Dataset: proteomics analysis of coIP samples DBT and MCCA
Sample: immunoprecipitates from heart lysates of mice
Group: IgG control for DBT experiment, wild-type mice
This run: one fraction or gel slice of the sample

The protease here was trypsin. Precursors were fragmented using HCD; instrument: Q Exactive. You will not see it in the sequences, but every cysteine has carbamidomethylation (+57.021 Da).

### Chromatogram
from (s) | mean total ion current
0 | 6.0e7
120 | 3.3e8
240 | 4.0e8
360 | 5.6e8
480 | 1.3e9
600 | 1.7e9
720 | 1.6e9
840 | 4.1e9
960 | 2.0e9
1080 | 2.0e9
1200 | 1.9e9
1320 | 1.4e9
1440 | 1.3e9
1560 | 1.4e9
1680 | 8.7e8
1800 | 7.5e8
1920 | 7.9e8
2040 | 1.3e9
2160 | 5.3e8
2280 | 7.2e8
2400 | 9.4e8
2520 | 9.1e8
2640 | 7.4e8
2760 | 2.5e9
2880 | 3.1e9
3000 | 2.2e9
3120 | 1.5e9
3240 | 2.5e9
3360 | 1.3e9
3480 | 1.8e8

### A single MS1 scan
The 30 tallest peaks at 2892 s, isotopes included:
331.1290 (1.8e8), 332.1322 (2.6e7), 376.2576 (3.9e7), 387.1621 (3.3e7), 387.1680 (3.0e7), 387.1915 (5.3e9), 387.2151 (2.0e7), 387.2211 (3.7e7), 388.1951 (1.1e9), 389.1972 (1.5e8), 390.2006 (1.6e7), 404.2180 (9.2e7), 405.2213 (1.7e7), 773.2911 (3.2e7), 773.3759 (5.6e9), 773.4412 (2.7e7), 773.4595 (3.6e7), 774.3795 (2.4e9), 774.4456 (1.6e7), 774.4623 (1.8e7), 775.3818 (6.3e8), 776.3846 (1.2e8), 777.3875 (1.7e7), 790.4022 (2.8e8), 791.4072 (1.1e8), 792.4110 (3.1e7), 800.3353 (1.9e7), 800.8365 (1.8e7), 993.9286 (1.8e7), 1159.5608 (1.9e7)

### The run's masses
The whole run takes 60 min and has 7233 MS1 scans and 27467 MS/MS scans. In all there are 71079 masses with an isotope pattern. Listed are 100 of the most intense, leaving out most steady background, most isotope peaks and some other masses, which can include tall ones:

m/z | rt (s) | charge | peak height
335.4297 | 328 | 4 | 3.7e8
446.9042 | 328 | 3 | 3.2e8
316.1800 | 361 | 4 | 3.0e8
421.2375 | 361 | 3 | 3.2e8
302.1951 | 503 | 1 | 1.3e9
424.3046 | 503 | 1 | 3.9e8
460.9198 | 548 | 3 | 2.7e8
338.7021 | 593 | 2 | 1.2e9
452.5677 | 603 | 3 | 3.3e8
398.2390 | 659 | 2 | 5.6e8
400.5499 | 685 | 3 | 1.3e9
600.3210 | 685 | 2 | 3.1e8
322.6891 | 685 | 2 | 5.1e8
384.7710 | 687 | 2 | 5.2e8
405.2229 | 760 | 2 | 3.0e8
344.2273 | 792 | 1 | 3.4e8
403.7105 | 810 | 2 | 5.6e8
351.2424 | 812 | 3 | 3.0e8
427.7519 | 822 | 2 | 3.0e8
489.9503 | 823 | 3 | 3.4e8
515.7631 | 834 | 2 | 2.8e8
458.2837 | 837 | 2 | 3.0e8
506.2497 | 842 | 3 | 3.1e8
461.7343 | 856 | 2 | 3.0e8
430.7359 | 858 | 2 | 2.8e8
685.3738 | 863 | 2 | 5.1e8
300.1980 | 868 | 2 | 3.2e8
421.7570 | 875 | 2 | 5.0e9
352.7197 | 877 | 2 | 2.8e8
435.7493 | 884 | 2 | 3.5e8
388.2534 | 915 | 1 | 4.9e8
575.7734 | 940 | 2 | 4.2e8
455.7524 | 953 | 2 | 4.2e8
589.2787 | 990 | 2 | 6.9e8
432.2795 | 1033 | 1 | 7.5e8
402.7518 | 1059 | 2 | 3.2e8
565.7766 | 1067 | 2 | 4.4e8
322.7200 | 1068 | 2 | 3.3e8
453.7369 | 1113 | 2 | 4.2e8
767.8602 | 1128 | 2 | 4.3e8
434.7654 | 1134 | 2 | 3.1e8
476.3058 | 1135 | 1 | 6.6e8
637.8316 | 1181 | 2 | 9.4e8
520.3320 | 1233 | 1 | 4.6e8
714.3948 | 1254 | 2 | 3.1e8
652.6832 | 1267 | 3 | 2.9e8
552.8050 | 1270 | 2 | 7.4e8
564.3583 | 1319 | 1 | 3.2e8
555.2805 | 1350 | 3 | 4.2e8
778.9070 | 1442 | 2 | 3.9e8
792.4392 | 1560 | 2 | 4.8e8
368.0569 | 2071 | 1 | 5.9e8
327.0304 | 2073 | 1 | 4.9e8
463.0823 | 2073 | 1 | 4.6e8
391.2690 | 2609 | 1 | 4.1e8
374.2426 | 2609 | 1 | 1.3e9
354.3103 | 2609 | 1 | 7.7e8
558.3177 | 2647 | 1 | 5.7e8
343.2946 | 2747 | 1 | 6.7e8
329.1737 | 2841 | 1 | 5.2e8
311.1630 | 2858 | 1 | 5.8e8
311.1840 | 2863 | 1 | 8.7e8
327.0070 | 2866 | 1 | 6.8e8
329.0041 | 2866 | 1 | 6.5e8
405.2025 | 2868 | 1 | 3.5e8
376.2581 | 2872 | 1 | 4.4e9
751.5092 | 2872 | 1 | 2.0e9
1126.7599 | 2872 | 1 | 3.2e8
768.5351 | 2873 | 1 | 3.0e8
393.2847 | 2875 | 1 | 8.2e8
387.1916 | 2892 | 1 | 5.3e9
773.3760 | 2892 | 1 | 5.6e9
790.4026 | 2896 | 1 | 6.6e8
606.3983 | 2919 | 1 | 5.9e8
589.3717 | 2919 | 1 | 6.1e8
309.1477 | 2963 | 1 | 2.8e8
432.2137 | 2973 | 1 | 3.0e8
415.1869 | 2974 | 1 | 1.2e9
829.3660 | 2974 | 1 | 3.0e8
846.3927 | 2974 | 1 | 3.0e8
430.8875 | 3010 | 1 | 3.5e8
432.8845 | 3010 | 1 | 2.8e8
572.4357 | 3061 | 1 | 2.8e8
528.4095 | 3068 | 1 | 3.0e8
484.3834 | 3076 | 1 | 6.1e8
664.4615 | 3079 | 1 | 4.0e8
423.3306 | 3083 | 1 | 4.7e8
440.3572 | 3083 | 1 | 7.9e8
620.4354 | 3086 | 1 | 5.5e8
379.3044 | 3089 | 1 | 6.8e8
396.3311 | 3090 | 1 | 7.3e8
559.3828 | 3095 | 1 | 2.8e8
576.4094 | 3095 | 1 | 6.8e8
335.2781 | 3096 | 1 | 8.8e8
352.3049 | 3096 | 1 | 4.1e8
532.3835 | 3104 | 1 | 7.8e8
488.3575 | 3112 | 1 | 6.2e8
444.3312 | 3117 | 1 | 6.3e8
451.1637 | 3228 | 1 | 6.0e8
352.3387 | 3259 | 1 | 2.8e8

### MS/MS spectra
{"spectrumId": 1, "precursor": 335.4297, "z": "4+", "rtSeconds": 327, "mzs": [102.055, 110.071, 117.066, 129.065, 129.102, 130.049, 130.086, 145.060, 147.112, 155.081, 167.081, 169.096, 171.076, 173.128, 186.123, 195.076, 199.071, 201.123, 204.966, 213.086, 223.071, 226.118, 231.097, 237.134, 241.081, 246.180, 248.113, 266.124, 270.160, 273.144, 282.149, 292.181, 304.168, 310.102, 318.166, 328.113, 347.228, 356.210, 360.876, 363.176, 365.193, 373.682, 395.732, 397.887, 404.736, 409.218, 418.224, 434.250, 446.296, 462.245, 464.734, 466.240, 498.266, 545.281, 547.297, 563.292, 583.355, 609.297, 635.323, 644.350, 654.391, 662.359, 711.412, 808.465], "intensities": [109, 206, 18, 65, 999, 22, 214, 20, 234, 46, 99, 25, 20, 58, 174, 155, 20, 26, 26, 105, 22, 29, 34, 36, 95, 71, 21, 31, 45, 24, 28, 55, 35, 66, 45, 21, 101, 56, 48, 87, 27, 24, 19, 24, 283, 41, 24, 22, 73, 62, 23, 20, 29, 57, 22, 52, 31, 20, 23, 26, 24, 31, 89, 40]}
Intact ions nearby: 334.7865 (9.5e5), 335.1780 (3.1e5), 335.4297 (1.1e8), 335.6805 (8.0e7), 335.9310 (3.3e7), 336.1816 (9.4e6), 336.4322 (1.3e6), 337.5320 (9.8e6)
Best match: EESGKPGAHVTVK
Confidence: confident
Close rivals: n/a
Peak annotations: 129.102 is y1-H2O | 404.736 is y8++ | 147.112 is y1 | 130.086 is y1-NH3 | 110.071 is Imm-H | 186.123 is int. GK | 102.055 is a1 | 347.228 is y3 | 241.081 is b2-H2O | 711.412 is y7 | 363.176 is int. PGAH | 446.296 is y4 | 246.180 is y2 | 129.065 is int. GA | 462.245 is int. PGAHV | 173.128 is int. VT-CO | 356.210 is y7++ | 292.181 is y5++ | 563.292 is int. PGAHVT | 360.876 is y11+++ | 155.081 is int. PG | 270.160 is y8+++ | 409.218 is int. AHVT | 808.465 is y8 | 237.134 is int. HV | 231.097 is a2 | 266.124 is b5++ | 583.355 is y5 | 226.118 is int. PGA | 365.193 is int. GAHV | 201.123 is int. VT | 654.391 is y6 | 328.113 is b3-H2O | 145.060 is int. SG | 395.732 is y8-H2O++ | 117.066 is int. SG-CO

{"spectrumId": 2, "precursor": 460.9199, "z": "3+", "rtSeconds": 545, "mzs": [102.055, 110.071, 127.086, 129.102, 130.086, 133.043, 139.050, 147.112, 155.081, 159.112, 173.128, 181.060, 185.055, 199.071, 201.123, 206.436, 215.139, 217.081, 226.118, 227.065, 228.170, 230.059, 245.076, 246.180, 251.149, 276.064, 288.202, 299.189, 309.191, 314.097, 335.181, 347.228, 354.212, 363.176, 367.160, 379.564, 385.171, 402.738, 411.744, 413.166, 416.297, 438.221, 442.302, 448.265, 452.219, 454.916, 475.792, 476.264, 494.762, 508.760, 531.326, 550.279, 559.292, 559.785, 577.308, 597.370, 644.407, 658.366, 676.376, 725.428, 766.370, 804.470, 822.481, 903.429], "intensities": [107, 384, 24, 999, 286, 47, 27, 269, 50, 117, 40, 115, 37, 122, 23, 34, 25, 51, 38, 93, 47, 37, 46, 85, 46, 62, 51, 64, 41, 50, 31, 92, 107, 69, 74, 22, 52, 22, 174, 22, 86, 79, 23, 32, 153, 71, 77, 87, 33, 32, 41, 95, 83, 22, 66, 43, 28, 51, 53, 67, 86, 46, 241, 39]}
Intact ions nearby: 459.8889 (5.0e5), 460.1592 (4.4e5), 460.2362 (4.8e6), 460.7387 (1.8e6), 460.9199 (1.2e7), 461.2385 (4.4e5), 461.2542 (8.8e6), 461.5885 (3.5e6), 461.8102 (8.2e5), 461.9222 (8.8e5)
Best match: EDSVKPGAHLTVK
Confidence: confident
Close rivals: n/a
Peak annotations: 129.102 is y1-H2O | 110.071 is Imm-H | 130.086 is y1-NH3 | 147.112 is y1 | 822.481 is y8 | 411.744 is y8++ | 452.219 is b9-H2O++ | 102.055 is a1 | 354.212 is y7-H2O++ | 227.065 is b2-H2O | 347.228 is y3 | 766.370 is b8-H2O | 246.180 is y2 | 475.792 is y9++ | 454.916 is p-H2O+++ | 363.176 is int. PGAH | 725.428 is y7 | 577.308 is int. PGAHLT | 299.189 is y5++ | 217.081 is a2 | 155.081 is int. PG | 314.097 is b3-H2O | 228.170 is y2-H2O | 251.149 is int. HL | 804.470 is y8-H2O | 245.076 is b2 | 597.370 is y5 | 173.128 is int. TV-CO | 903.429 is b9-H2O | 226.118 is int. PGA | 508.760 is b10-H2O++ | 215.139 is int. LT | 127.086 is int. PG-CO | 201.123 is int. TV | 442.302 is y4-H2O | 379.564 is y11+++ | 402.738 is y8-H2O++ | 413.166 is b4-H2O

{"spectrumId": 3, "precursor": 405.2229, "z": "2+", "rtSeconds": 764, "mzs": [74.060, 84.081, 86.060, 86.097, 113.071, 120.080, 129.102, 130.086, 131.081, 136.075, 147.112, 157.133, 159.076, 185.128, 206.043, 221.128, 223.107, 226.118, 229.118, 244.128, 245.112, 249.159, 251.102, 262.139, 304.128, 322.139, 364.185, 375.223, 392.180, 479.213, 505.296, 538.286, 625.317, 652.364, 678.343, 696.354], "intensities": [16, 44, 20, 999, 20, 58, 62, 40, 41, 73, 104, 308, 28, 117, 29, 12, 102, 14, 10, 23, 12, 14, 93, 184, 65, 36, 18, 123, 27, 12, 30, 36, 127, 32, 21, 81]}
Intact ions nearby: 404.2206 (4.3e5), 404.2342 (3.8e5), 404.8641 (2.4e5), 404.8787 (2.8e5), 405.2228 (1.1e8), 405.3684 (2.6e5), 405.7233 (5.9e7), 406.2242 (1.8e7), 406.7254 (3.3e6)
Best match: LASYLDK
Confidence: confident
Close rivals: n/a
Peak annotations: 86.097 is Imm-L/I | 157.133 is a2 | 262.139 is y2 | 625.317 is y5 | 375.223 is y3 | 185.128 is b2 | 147.112 is y1 | 223.107 is int. SY-CO | 251.102 is int. SY | 696.354 is y6 | 136.075 is Imm-Y | 304.128 is int. ASY-H2O | 129.102 is y1-H2O | 84.081 is Imm-K-NH3 | 131.081 is int. AS-CO | 130.086 is y1-NH3 | 322.139 is int. ASY | 538.286 is y4 | 159.076 is int. AS | 392.180 is int. YLD | 244.128 is y2-H2O | 678.343 is y6-H2O | 364.185 is int. SYL | 245.112 is y2-NH3 | 479.213 is int. SYLD | 229.118 is int. LD

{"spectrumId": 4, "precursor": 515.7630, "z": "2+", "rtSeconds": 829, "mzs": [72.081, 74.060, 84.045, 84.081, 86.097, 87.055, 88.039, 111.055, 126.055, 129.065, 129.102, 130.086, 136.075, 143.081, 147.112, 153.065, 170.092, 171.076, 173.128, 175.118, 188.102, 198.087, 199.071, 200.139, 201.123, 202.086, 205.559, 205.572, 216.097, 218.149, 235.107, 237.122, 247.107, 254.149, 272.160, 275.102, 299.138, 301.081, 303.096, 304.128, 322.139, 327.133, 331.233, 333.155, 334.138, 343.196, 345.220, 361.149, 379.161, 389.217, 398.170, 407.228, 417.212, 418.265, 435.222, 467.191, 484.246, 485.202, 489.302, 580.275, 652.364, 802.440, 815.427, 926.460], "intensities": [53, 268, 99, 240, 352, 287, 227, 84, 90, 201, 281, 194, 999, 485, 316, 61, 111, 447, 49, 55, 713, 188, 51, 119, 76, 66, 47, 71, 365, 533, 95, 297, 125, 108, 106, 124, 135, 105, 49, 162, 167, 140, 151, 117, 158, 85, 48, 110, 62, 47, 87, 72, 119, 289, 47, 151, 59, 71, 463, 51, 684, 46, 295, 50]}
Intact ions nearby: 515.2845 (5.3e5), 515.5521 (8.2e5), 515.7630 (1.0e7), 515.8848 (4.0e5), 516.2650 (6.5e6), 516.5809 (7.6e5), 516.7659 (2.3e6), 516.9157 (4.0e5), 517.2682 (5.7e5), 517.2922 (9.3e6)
Best match: NTYYASIAK
Confidence: confident
Close rivals: n/a
Peak annotations: 136.075 is Imm-Y | 188.102 is a2 | 652.364 is y6 | 218.149 is y2 | 489.302 is y5 | 216.097 is b2 | 86.097 is Imm-L/I | 147.112 is y1 | 815.427 is y7 | 418.265 is y4 | 87.055 is a1 | 129.102 is y1-H2O | 74.060 is Imm-T | 84.081 is Imm-K-NH3 | 130.086 is y1-NH3 | 198.087 is b2-H2O | 322.139 is int. YAS | 304.128 is int. YAS-H2O | 331.233 is y3 | 327.133 is int. YY | 299.138 is int. YY-CO | 200.139 is y2-H2O | 361.149 is b3-H2O | 254.149 is int. ASI-H2O | 272.160 is int. ASI | 235.107 is int. YA | 398.170 is int. YYA | 343.196 is int. ASIA | 201.123 is y2-NH3 | 485.202 is int. YYAS | 379.161 is b3 | 199.071 is b2-NH3 | 435.222 is int. YASI

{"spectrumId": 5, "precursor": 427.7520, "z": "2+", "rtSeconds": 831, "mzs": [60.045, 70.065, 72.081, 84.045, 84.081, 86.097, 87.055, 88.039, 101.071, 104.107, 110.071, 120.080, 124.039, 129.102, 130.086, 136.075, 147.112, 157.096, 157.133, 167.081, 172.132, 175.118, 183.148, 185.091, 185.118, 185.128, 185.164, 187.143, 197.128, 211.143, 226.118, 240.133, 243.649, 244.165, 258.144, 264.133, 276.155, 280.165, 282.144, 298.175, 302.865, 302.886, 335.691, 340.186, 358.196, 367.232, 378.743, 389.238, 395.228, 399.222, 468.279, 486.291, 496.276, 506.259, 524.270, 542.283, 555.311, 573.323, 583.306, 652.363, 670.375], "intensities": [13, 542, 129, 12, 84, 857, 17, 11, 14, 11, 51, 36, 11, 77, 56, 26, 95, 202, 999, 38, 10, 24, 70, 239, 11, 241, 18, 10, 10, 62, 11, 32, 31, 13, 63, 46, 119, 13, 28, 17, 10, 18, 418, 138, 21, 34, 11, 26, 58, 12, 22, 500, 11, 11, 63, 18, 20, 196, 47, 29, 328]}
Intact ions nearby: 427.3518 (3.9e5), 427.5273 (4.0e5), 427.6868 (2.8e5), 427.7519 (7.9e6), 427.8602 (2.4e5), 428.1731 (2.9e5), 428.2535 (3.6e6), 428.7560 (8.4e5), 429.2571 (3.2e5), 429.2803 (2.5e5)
Best match: ALPSPIEK
Confidence: confident
Close rivals: n/a
Peak annotations: 157.133 is a2 | 86.097 is Imm-L/I | 70.065 is Imm-P | 486.291 is y4 | 335.691 is y6++ | 670.375 is y6 | 185.128 is b2 | 185.091 is int. PS | 157.096 is int. PS-CO | 573.323 is y5 | 340.186 is int. PIE | 276.155 is y2 | 147.112 is y1 | 84.081 is Imm-K-NH3 | 129.102 is y1-H2O | 183.148 is int. LP-CO | 258.144 is y2-H2O | 524.270 is int. PSPIE | 211.143 is int. LP | 395.228 is int. LPSP | 130.086 is y1-NH3 | 264.133 is int. PSP-H2O | 167.081 is int. PS-H2O | 243.649 is y4++ | 652.363 is y6-H2O | 282.144 is int. PSP | 389.238 is y3 | 468.279 is y4-H2O | 555.311 is y5-H2O | 298.175 is int. LPS | 280.165 is int. LPS-H2O | 60.045 is Imm-S | 84.045 is Imm-E-H2O

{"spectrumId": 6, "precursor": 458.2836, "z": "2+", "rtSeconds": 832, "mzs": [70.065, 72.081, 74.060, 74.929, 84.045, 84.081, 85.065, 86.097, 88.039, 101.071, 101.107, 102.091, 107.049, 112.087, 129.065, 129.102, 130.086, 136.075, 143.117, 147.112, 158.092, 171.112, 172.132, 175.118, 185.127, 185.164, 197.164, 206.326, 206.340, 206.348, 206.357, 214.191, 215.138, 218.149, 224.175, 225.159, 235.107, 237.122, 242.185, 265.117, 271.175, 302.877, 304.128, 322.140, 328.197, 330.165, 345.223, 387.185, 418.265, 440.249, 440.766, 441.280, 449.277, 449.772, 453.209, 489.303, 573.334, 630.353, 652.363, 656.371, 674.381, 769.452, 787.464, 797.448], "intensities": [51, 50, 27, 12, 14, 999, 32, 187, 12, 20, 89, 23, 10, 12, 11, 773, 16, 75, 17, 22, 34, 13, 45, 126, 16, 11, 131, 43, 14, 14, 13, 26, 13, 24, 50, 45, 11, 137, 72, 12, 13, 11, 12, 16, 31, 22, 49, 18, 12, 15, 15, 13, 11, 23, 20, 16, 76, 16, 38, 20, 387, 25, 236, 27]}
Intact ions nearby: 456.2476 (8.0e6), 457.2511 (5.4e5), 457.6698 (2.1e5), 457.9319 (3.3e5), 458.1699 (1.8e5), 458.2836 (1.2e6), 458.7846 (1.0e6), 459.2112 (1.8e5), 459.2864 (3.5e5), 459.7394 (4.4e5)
Best match: KLTDIGIR
Confidence: confident
Close rivals: n/a
Peak annotations: 84.081 is Imm-K-NH3 | 674.381 is y6 | 787.464 is y7 | 86.097 is Imm-L/I | 175.118 is y1 | 101.107 is a1 | 573.334 is y5 | 242.185 is b2 | 224.175 is b2-H2O | 345.223 is y3 | 225.159 is b2-NH3 | 158.092 is y1-NH3 | 328.197 is y3-NH3 | 74.060 is Imm-T | 214.191 is a2 | 769.452 is y7-H2O | 449.772 is p-NH3++ | 330.165 is int. LTD | 656.371 is y6-H2O | 387.185 is int. TDIG | 440.249 is b4-H2O | 271.175 is y2-NH3 | 441.280 is y4-NH3 | 112.087 is Imm-R-NH3 | 88.039 is Imm-D | 449.277 is p-H2O++

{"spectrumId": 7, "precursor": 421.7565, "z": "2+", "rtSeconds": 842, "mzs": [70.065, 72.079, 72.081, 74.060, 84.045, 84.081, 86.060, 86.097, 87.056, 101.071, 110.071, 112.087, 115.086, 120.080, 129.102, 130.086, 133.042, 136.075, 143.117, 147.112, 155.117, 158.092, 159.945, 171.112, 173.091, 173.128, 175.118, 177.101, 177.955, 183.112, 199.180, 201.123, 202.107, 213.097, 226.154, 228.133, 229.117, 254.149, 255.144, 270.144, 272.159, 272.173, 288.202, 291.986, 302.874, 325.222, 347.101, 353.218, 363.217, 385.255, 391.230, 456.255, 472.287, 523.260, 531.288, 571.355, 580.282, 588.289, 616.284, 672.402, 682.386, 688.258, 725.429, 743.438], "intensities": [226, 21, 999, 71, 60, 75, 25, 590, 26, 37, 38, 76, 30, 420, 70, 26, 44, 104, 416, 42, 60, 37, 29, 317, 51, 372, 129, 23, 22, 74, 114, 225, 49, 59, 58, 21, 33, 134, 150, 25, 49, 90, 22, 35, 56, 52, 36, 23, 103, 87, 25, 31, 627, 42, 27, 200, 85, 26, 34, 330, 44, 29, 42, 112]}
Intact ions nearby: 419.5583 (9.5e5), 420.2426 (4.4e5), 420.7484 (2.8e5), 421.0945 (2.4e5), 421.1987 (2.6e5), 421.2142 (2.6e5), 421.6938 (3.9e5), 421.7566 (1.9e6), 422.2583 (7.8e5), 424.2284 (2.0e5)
Best match: VATVSLPR
Confidence: confident
Close rivals: n/a
Peak annotations: 72.081 is Imm-V | 472.287 is y4 | 86.097 is Imm-L/I | 143.117 is a2 | 173.128 is int. TV-CO | 672.402 is y6 | 171.112 is b2 | 70.065 is Imm-P | 201.123 is int. TV | 255.144 is y2-NH3 | 254.149 is b3-H2O | 175.118 is y1 | 743.438 is y7 | 363.217 is y7-H2O++ | 272.173 is y2 | 385.255 is y3 | 112.087 is Imm-R-NH3 | 183.112 is int. TV-H2O | 74.060 is Imm-T | 173.091 is int. AT | 272.159 is b3 | 725.429 is y7-H2O | 158.092 is y1-NH3 | 353.218 is b4-H2O | 228.133 is y4-NH3++

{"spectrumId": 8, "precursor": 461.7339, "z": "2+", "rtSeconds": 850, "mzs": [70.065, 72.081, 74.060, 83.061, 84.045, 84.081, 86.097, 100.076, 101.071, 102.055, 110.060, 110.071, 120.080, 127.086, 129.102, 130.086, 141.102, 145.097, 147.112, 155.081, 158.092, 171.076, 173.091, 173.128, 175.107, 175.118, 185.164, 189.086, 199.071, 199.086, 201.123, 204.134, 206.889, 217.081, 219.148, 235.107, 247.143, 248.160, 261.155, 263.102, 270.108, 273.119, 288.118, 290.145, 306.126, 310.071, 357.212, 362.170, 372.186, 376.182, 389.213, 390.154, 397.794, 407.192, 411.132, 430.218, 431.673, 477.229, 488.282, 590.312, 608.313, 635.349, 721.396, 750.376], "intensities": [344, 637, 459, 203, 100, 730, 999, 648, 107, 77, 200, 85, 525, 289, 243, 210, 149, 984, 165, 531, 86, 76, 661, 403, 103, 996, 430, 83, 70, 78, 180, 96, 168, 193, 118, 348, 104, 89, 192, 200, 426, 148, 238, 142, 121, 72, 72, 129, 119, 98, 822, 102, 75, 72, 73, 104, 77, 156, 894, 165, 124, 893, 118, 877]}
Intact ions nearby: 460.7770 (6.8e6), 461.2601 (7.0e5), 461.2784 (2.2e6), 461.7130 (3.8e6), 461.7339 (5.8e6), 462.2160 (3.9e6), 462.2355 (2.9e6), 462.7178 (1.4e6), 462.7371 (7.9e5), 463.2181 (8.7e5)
Best match: ATDFVVDR
Confidence: confident
Close rivals: n/a
Peak annotations: 175.118 is y1 | 145.097 is a2 | 488.282 is y4 | 635.349 is y5 | 750.376 is y6 | 389.213 is y3 | 173.091 is b2 | 72.081 is Imm-V | 155.081 is b2-H2O | 120.080 is Imm-F | 74.060 is Imm-T | 270.108 is b3-H2O | 235.107 is int. DF-CO | 288.118 is b3 | 263.102 is int. DF | 217.081 is int. TD | 273.119 is y2-NH3 | 290.145 is y2 | 362.170 is int. DFV | 372.186 is y3-NH3 | 219.148 is int. FV-CO | 247.143 is int. FV | 158.092 is y1-NH3 | 189.086 is int. TD-CO | 199.071 is int. TD-H2O

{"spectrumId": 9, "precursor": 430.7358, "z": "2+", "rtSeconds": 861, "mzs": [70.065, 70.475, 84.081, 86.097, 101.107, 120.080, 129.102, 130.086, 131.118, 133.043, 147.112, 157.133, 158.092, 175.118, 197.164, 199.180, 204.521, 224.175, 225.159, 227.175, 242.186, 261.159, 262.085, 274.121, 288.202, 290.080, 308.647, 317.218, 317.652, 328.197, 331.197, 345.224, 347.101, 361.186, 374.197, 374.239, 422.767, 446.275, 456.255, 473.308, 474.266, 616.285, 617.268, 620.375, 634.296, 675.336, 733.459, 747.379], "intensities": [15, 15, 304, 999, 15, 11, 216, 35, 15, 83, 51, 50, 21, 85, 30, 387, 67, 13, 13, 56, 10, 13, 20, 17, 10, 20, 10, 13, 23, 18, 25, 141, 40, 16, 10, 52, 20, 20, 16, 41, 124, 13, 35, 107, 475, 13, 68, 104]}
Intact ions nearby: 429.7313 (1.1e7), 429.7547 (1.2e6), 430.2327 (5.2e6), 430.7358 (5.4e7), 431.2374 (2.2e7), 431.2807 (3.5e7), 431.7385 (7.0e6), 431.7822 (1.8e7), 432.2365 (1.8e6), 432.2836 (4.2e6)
Best match: LLCLQ[Deamidated]GR
Confidence: fairly confident
Close rivals: LIDACLR, doubtful
Another sequence also explains some of the peaks.
Peak annotations (best match): 86.097 is Imm-L/I | 634.296 is y5 | 199.180 is a2 | 474.266 is y4 | 747.379 is y6 | 175.118 is y1 | 133.043 is Imm-C(cam) | 227.175 is b2 | 617.268 is y5-NH3 | 317.652 is y5++ | 158.092 is y1-NH3 | 274.121 is int. LC | 456.255 is y4-H2O | 361.186 is y3 | 374.197 is y6++

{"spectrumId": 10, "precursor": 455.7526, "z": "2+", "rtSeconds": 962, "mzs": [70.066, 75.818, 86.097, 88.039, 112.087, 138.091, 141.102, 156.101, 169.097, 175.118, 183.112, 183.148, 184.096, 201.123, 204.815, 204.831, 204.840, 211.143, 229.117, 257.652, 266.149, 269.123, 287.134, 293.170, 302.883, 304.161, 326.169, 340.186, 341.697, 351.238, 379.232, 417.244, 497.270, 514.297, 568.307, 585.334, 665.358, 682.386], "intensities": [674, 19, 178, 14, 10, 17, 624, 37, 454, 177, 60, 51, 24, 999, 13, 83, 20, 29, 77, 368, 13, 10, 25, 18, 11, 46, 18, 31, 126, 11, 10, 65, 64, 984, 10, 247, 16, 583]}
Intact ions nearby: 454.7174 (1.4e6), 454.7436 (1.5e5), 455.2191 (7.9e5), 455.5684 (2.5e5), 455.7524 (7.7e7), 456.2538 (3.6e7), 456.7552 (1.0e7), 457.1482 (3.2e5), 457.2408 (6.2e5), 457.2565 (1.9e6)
Best match: DLPAPIER
Confidence: confident
Close rivals: n/a
Peak annotations: 201.123 is a2 | 514.297 is y4 | 70.066 is Imm-P | 141.102 is int. PA-CO | 682.386 is y6 | 169.097 is int. PA | 257.652 is y4++ | 585.334 is y5 | 86.097 is Imm-L/I | 175.118 is y1 | 341.697 is y6++ | 229.117 is b2 | 417.244 is y3 | 497.270 is y4-NH3 | 183.148 is int. LP-CO | 304.161 is y2 | 340.186 is int. PIE | 211.143 is int. LP | 287.134 is y2-NH3 | 326.169 is b3 | 293.170 is y5++ | 665.358 is y6-NH3 | 88.039 is a1 | 266.149 is int. PAP | 379.232 is int. LPAP | 112.087 is Imm-R-NH3 | 568.307 is y5-NH3

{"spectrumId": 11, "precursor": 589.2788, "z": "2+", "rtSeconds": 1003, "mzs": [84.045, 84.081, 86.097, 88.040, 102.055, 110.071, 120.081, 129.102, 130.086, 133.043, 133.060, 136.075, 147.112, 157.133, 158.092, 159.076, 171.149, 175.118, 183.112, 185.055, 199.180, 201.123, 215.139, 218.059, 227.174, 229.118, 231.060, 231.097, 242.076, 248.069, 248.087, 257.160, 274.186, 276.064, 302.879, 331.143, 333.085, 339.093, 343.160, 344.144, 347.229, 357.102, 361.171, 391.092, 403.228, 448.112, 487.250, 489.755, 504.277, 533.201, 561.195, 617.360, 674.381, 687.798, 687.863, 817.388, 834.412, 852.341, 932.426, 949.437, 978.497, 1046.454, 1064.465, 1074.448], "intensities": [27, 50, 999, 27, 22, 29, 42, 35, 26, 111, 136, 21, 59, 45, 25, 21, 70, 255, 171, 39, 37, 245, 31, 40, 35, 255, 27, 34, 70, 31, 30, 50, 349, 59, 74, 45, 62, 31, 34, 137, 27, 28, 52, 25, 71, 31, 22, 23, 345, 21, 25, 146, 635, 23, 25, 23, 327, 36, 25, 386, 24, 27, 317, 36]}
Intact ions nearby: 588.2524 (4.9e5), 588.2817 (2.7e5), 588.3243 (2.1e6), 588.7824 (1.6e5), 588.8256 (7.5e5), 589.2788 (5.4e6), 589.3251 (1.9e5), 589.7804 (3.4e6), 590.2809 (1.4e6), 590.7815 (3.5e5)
Best match: LDDCGLTEVR
Confidence: confident
Close rivals: n/a
Peak annotations: 86.097 is Imm-L/I | 674.381 is y6 | 949.437 is y8 | 274.186 is y2 | 504.277 is y4 | 834.412 is y7 | 1064.465 is y9 | 229.118 is b2 | 175.118 is y1 | 201.123 is a2 | 617.360 is y5 | 344.144 is b3 | 133.043 is Imm-C(cam) | 403.228 is y3 | 333.085 is int. DCG | 276.064 is int. DC | 257.160 is y2-NH3 | 331.143 is int. CGL | 218.059 is int. CG | 231.097 is int. TE | 248.069 is int. DC-CO | 215.139 is int. LT | 448.112 is int. DDCG | 88.040 is Imm-D | 231.060 is int. DD | 1046.454 is y9-H2O | 84.045 is Imm-E-H2O | 561.195 is b5 | 158.092 is y1-NH3 | 391.092 is int. DDC | 817.388 is y7-NH3 | 487.250 is y4-NH3 | 102.055 is Imm-E | 533.201 is a5

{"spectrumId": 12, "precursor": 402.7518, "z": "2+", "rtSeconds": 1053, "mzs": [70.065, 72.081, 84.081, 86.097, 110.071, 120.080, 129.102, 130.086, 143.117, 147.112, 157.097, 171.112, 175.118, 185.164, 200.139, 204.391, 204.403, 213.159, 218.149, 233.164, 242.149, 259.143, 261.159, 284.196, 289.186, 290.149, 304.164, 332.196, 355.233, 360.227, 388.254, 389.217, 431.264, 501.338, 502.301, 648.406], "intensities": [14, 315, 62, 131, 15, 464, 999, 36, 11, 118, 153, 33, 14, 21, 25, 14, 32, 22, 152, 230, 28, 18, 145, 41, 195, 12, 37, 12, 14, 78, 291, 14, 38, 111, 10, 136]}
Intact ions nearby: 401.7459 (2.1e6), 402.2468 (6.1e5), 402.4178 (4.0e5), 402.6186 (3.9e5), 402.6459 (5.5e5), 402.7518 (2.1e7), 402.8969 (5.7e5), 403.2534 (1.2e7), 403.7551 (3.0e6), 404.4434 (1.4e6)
Best match: GVFIVAAK
Confidence: confident
Close rivals: n/a
Peak annotations: 129.102 is a2 | 120.080 is Imm-F | 72.081 is Imm-V | 388.254 is y4 | 233.164 is int. FI-CO | 289.186 is y3 | 157.097 is b2 | 218.149 is y2 | 261.159 is int. FI | 648.406 is y6 | 86.097 is Imm-L/I | 147.112 is y1 | 501.338 is y5 | 360.227 is int. VFI | 84.081 is Imm-K-NH3 | 284.196 is int. IVA | 431.264 is int. FIVA | 304.164 is b3 | 130.086 is y1-NH3 | 171.112 is int. VA | 242.149 is int. VAA | 200.139 is y2-H2O | 213.159 is int. IV | 185.164 is int. IV-CO | 355.233 is int. IVAA | 143.117 is int. VA-CO

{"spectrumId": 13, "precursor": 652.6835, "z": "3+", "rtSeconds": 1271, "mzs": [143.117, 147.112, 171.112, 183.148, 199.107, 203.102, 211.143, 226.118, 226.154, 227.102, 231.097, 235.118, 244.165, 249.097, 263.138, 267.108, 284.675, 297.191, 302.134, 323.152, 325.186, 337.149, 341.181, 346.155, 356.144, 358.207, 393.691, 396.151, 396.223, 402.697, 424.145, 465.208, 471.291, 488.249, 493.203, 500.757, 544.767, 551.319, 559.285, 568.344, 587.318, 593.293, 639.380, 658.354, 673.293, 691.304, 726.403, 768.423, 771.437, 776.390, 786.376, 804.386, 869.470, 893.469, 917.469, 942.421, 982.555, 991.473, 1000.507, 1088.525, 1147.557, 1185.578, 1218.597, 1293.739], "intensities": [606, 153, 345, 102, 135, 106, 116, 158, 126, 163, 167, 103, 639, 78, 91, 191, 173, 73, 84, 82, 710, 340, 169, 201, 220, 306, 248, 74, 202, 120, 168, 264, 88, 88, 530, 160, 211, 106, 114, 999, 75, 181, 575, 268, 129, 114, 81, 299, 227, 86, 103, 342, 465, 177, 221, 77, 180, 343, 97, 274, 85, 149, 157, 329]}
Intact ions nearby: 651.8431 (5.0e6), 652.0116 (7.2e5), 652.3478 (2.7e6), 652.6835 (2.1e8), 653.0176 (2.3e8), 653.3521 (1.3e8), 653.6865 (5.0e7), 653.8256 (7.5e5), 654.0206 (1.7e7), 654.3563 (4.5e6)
Best match: VAPEEHPTLLTEAPLNPK
Confidence: confident
Close rivals: n/a
Peak annotations: 568.344 is y5 | 325.186 is int. PLN | 244.165 is y2 | 143.117 is a2 | 639.380 is y6 | 493.203 is int. PEEH | 869.470 is y8 | 171.112 is b2 | 1293.739 is y12 | 358.207 is y3 | 768.423 is y7 | 465.208 is int. EHPT | 356.144 is int. PEE | 267.108 is int. EH | 982.555 is y9 | 893.469 is y16++ | 284.675 is y5++ | 341.181 is y3-NH3 | 231.097 is int. TE | 227.102 is int. PE | 147.112 is y1 | 199.107 is int. PT | 226.154 is y2-H2O | 211.143 is int. PL | 691.304 is int. PEEHPT | 203.102 is int. TE-CO | 551.319 is y5-NH3 | 235.118 is int. HP | 183.148 is int. PL-CO | 471.291 is y4 | 302.134 is int. TEA | 323.152 is b6-H2O++ | 249.097 is int. EH-H2O | 396.151 is int. EEH
Likely co-fragmented peptide: APQVYVLPPPEEEMTKK, 3+, precursor 652.68. Ions: 396.223 is b4 | 559.285 is b5 | 658.354 is b6 | 771.437 is b7 | 991.473 is y8 | 1088.525 is y9 | 1185.578 is y10

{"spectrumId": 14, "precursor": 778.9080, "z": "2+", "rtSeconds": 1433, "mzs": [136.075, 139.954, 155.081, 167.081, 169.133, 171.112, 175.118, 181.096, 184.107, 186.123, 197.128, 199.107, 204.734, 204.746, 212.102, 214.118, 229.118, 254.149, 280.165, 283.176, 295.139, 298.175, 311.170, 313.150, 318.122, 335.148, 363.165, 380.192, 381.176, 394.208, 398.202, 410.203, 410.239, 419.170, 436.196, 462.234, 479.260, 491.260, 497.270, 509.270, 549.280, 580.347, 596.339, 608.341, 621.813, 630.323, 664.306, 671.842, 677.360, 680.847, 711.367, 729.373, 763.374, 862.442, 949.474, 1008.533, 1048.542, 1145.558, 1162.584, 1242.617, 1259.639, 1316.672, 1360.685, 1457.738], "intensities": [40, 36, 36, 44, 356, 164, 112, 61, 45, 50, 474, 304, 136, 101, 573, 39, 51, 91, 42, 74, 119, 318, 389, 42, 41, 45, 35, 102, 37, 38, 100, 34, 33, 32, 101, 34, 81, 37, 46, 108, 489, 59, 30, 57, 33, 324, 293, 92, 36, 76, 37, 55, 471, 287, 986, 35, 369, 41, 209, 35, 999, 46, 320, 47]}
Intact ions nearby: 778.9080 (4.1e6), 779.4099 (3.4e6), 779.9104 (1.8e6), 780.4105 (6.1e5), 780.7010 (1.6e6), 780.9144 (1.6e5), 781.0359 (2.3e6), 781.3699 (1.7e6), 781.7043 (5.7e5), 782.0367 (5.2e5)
Best match: VPTPNVSVVDLTCR
Confidence: confident
Close rivals: n/a
Peak annotations: 1259.639 is y11 | 949.474 is y8 | 212.102 is int. PN | 549.280 is y4 | 197.128 is b2 | 763.374 is y6 | 311.170 is int. PNV | 1048.542 is y9 | 169.133 is a2 | 630.323 is y11++ | 1360.685 is y12 | 298.175 is b3 | 199.107 is int. PT | 664.306 is y5 | 862.442 is y7 | 1162.584 is y10 | 171.112 is int. PT-CO | 295.139 is int. TPN-H2O | 175.118 is y1 | 509.270 is b5 | 436.196 is y3 | 398.202 is int. PNVS | 671.842 is y12-H2O++ | 680.847 is y12++ | 181.096 is int. PT-H2O | 580.347 is a6 | 608.341 is b6 | 729.373 is y13++ | 229.118 is int. DL | 186.123 is int. NV-CO | 1457.738 is y13 | 497.270 is int. PNVSV | 184.107 is int. PN-CO | 335.148 is y2 | 313.150 is int. TPN | 280.165 is b3-H2O | 1145.558 is y10-NH3 | 318.122 is y2-NH3 | 214.118 is int. NV | 491.260 is b5-H2O | 677.360 is b7-H2O | 1008.533 is b10 | 1242.617 is y11-NH3 | 410.203 is int. PTPN | 621.813 is y11-NH3++ | 419.170 is y3-NH3 | 596.339 is int. PNVSVV

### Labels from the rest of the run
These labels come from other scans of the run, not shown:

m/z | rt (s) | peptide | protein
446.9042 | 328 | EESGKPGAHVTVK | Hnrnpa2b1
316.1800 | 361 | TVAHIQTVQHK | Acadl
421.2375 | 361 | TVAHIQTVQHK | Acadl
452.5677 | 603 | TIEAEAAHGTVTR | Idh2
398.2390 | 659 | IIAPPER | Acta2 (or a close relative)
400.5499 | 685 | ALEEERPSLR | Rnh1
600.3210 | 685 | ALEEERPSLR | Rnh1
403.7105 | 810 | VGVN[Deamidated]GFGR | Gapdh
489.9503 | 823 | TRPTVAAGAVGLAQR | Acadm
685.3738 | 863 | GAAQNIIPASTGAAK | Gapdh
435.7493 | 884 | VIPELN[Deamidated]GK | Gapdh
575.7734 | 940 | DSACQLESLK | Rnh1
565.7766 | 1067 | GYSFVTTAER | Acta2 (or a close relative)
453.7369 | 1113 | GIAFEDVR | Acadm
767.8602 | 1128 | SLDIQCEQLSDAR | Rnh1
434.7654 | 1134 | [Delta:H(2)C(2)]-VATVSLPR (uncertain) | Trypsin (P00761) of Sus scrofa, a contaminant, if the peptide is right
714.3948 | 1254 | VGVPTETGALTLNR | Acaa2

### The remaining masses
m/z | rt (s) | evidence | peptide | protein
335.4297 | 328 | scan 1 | EESGKPGAHVTVK | Hnrnpa2b1
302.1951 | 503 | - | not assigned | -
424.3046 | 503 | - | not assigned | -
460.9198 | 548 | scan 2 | EDSVKPGAHLTVK | Hnrnpa3
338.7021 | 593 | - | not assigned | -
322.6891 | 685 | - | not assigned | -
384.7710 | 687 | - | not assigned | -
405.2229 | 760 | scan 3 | LASYLDK | KRT10 of Homo sapiens (or a close relative), a contaminant
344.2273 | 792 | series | likely a PEG-type polymer or detergent, in a series 44.026 Da apart in neutral mass | -
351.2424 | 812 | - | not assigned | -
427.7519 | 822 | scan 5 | ALPSPIEK | Ig-like domain-containing protein (Q9D8L4)
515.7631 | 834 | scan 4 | NTYYASIAK | Acadm
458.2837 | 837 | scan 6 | KLTDIGIR | a variant or close relative of Acadl
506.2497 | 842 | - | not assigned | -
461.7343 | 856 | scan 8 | ATDFVVDR | Idh2
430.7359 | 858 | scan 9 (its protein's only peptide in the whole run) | LLCLQ[Deamidated]GR | Aldh1b1 (rests on one peptide)
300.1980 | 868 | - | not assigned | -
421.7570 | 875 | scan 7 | VATVSLPR | Trypsin (P00761) of Sus scrofa, a contaminant
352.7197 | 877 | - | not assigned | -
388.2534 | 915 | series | likely a PEG-type polymer or detergent, in a series 44.026 Da apart in neutral mass | -
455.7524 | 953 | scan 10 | DLPAPIER | Ighg2a (or a close relative)
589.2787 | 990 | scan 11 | LDDCGLTEVR | Rnh1
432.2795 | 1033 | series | likely a PEG-type polymer or detergent, in a series 44.026 Da apart in neutral mass | -
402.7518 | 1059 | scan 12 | GVFIVAAK | Acaa2
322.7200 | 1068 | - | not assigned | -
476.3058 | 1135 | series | likely a PEG-type polymer or detergent, in a series 44.026 Da apart in neutral mass | -
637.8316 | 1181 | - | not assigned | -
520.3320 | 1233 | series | likely a PEG-type polymer or detergent, in a series 44.026 Da apart in neutral mass | -
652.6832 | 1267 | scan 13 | VAPEEHPTLLTEAPLNPK | Acta2 (or a close relative)
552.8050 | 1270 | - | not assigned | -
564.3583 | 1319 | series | likely a PEG-type polymer or detergent, in a series 44.026 Da apart in neutral mass | -
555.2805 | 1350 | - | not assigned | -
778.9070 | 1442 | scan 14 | VPTPNVSVVDLTCR | Gapdh (or a close relative)
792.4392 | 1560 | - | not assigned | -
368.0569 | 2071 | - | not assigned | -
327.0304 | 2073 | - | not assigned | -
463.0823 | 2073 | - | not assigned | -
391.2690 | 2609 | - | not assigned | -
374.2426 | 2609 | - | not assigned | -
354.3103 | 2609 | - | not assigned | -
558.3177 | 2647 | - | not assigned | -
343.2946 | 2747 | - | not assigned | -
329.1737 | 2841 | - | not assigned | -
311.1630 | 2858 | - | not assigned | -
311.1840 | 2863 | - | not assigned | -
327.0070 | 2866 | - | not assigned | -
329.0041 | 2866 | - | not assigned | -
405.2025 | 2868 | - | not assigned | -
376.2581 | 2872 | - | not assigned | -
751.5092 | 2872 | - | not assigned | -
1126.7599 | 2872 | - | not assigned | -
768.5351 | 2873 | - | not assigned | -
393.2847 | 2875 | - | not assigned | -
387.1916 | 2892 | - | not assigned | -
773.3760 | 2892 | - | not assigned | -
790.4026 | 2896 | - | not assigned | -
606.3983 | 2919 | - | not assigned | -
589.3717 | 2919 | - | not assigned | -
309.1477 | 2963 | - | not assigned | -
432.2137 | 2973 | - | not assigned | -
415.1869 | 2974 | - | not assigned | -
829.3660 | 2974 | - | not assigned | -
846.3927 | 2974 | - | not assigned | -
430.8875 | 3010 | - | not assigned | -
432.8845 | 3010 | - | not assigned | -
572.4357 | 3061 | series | likely a PEG-type polymer or detergent, in a series 44.026 Da apart in neutral mass | -
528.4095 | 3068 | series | likely a PEG-type polymer or detergent, in a series 44.026 Da apart in neutral mass | -
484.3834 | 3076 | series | likely a PEG-type polymer or detergent, in a series 44.026 Da apart in neutral mass | -
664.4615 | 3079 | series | likely a PEG-type polymer or detergent, in a series 44.026 Da apart in neutral mass | -
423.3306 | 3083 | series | likely a PEG-type polymer or detergent, in a series 44.026 Da apart in neutral mass | -
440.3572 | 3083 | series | likely a PEG-type polymer or detergent, in a series 44.026 Da apart in neutral mass | -
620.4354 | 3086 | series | likely a PEG-type polymer or detergent, in a series 44.026 Da apart in neutral mass | -
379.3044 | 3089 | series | likely a PEG-type polymer or detergent, in a series 44.026 Da apart in neutral mass | -
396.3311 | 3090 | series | likely a PEG-type polymer or detergent, in a series 44.026 Da apart in neutral mass | -
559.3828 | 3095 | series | likely a PEG-type polymer or detergent, in a series 44.026 Da apart in neutral mass | -
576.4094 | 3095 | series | likely a PEG-type polymer or detergent, in a series 44.026 Da apart in neutral mass | -
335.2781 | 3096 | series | likely a PEG-type polymer or detergent, in a series 44.026 Da apart in neutral mass | -
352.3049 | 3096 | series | likely a PEG-type polymer or detergent, in a series 44.026 Da apart in neutral mass | -
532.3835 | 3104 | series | likely a PEG-type polymer or detergent, in a series 44.026 Da apart in neutral mass | -
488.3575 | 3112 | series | likely a PEG-type polymer or detergent, in a series 44.026 Da apart in neutral mass | -
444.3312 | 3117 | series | likely a PEG-type polymer or detergent, in a series 44.026 Da apart in neutral mass | -
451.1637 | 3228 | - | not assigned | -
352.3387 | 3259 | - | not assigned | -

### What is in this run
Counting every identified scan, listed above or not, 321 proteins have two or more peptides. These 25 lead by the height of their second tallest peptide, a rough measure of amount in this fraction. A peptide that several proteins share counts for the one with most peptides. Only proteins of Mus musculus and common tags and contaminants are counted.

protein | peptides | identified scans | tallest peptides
Ribonuclease inhibitor (Rnh1, Q91VI7) | 12 | 68 | 1.3e9 6.9e8 6.2e8
Glyceraldehyde-3-phosphate dehydrogenase (Gapdh, P16858) | 24 | 131 | 5.6e8 5.1e8 4.5e8
Actin, aortic smooth muscle (Acta2, P62737) (or a close relative) | 22 | 99 | 5.6e8 4.4e8 3.3e8
Medium-chain specific acyl-CoA dehydrogenase, mitochondrial (Acadm, P45952) | 27 | 142 | 4.2e8 3.4e8 2.8e8
3-ketoacyl-CoA thiolase, mitochondrial (Acaa2, Q8BWT1) | 29 | 141 | 3.2e8 3.1e8 2.4e8
Long-chain specific acyl-CoA dehydrogenase, mitochondrial (Acadl, P51174) | 29 | 181 | 3.2e8 3.0e8 2.5e8
Isocitrate dehydrogenase [NADP], mitochondrial (Idh2, P54071) | 30 | 121 | 3.3e8 3.0e8 2.3e8
Heterogeneous nuclear ribonucleoproteins A2/B1 (Hnrnpa2b1, O88569) | 32 | 135 | 3.7e8 2.5e8 2.3e8
Keratin, type I cytoskeletal 10 (KRT10, P13645, Homo sapiens), a common contaminant | 38 | 95 | 3.0e8 2.3e8 1.5e8
Albumin (ALB, P02769, Bos taurus), a common contaminant | 47 | 114 | 2.1e8 1.7e8 1.3e8
Heterogeneous nuclear ribonucleoprotein D0 (Hnrnpd, Q60668) | 19 | 60 | 2.1e8 1.5e8 1.0e8
Heterogeneous nuclear ribonucleoprotein A3 (Hnrnpa3, Q8BG05) | 32 | 102 | 2.7e8 1.4e8 8.5e7
Keratin, type II cytoskeletal 2 epidermal (KRT2, P35908, Homo sapiens), a common contaminant | 35 | 58 | 1.5e8 1.3e8 7.7e7
Keratin, type II cytoskeletal 1 (KRT1, P04264, Homo sapiens), a common contaminant | 36 | 113 | 1.3e8 1.2e8 1.2e8
Acetyl-CoA acetyltransferase, mitochondrial (Acat1, Q8QZT1) | 21 | 55 | 1.3e8 1.2e8 1.0e8
Immunoglobulin heavy constant gamma 2A (Ighg2a, P01865) (or a close relative) | 11 | 70 | 4.2e8 1.1e8 1.0e8
Isocitrate dehydrogenase [NAD] subunit, mitochondrial (Idh3b, Q91VA7) | 22 | 68 | 1.1e8 1.1e8 1.0e8
Cytochrome b-c1 complex subunit 2, mitochondrial (Uqcrc2, Q9DB77) | 22 | 69 | 1.1e8 8.9e7 8.6e7
Electron transfer flavoprotein subunit alpha, mitochondrial (Etfa, Q99LC5) | 20 | 61 | 1.5e8 8.9e7 7.1e7
ADP/ATP translocase 1 (Slc25a4, P48962) | 21 | 37 | 8.7e7 8.6e7 5.1e7
Elongation factor Tu, mitochondrial (Tufm, Q8BFR5) | 28 | 63 | 9.7e7 8.1e7 4.9e7
Trifunctional enzyme subunit beta, mitochondrial (Hadhb, Q99JY0) | 26 | 65 | 8.9e7 7.8e7 6.6e7
Heterogeneous nuclear ribonucleoproteins C1/C2 (Hnrnpc, Q9Z204) | 19 | 45 | 9.1e7 6.4e7 3.3e7
Trypsin (P00761, Sus scrofa), a common contaminant | 5 | 66 | 5.0e9 5.7e7 1.0e7
Heterogeneous nuclear ribonucleoprotein A/B (Hnrnpab, Q99020) | 16 | 47 | 1.2e8 5.0e7 4.9e7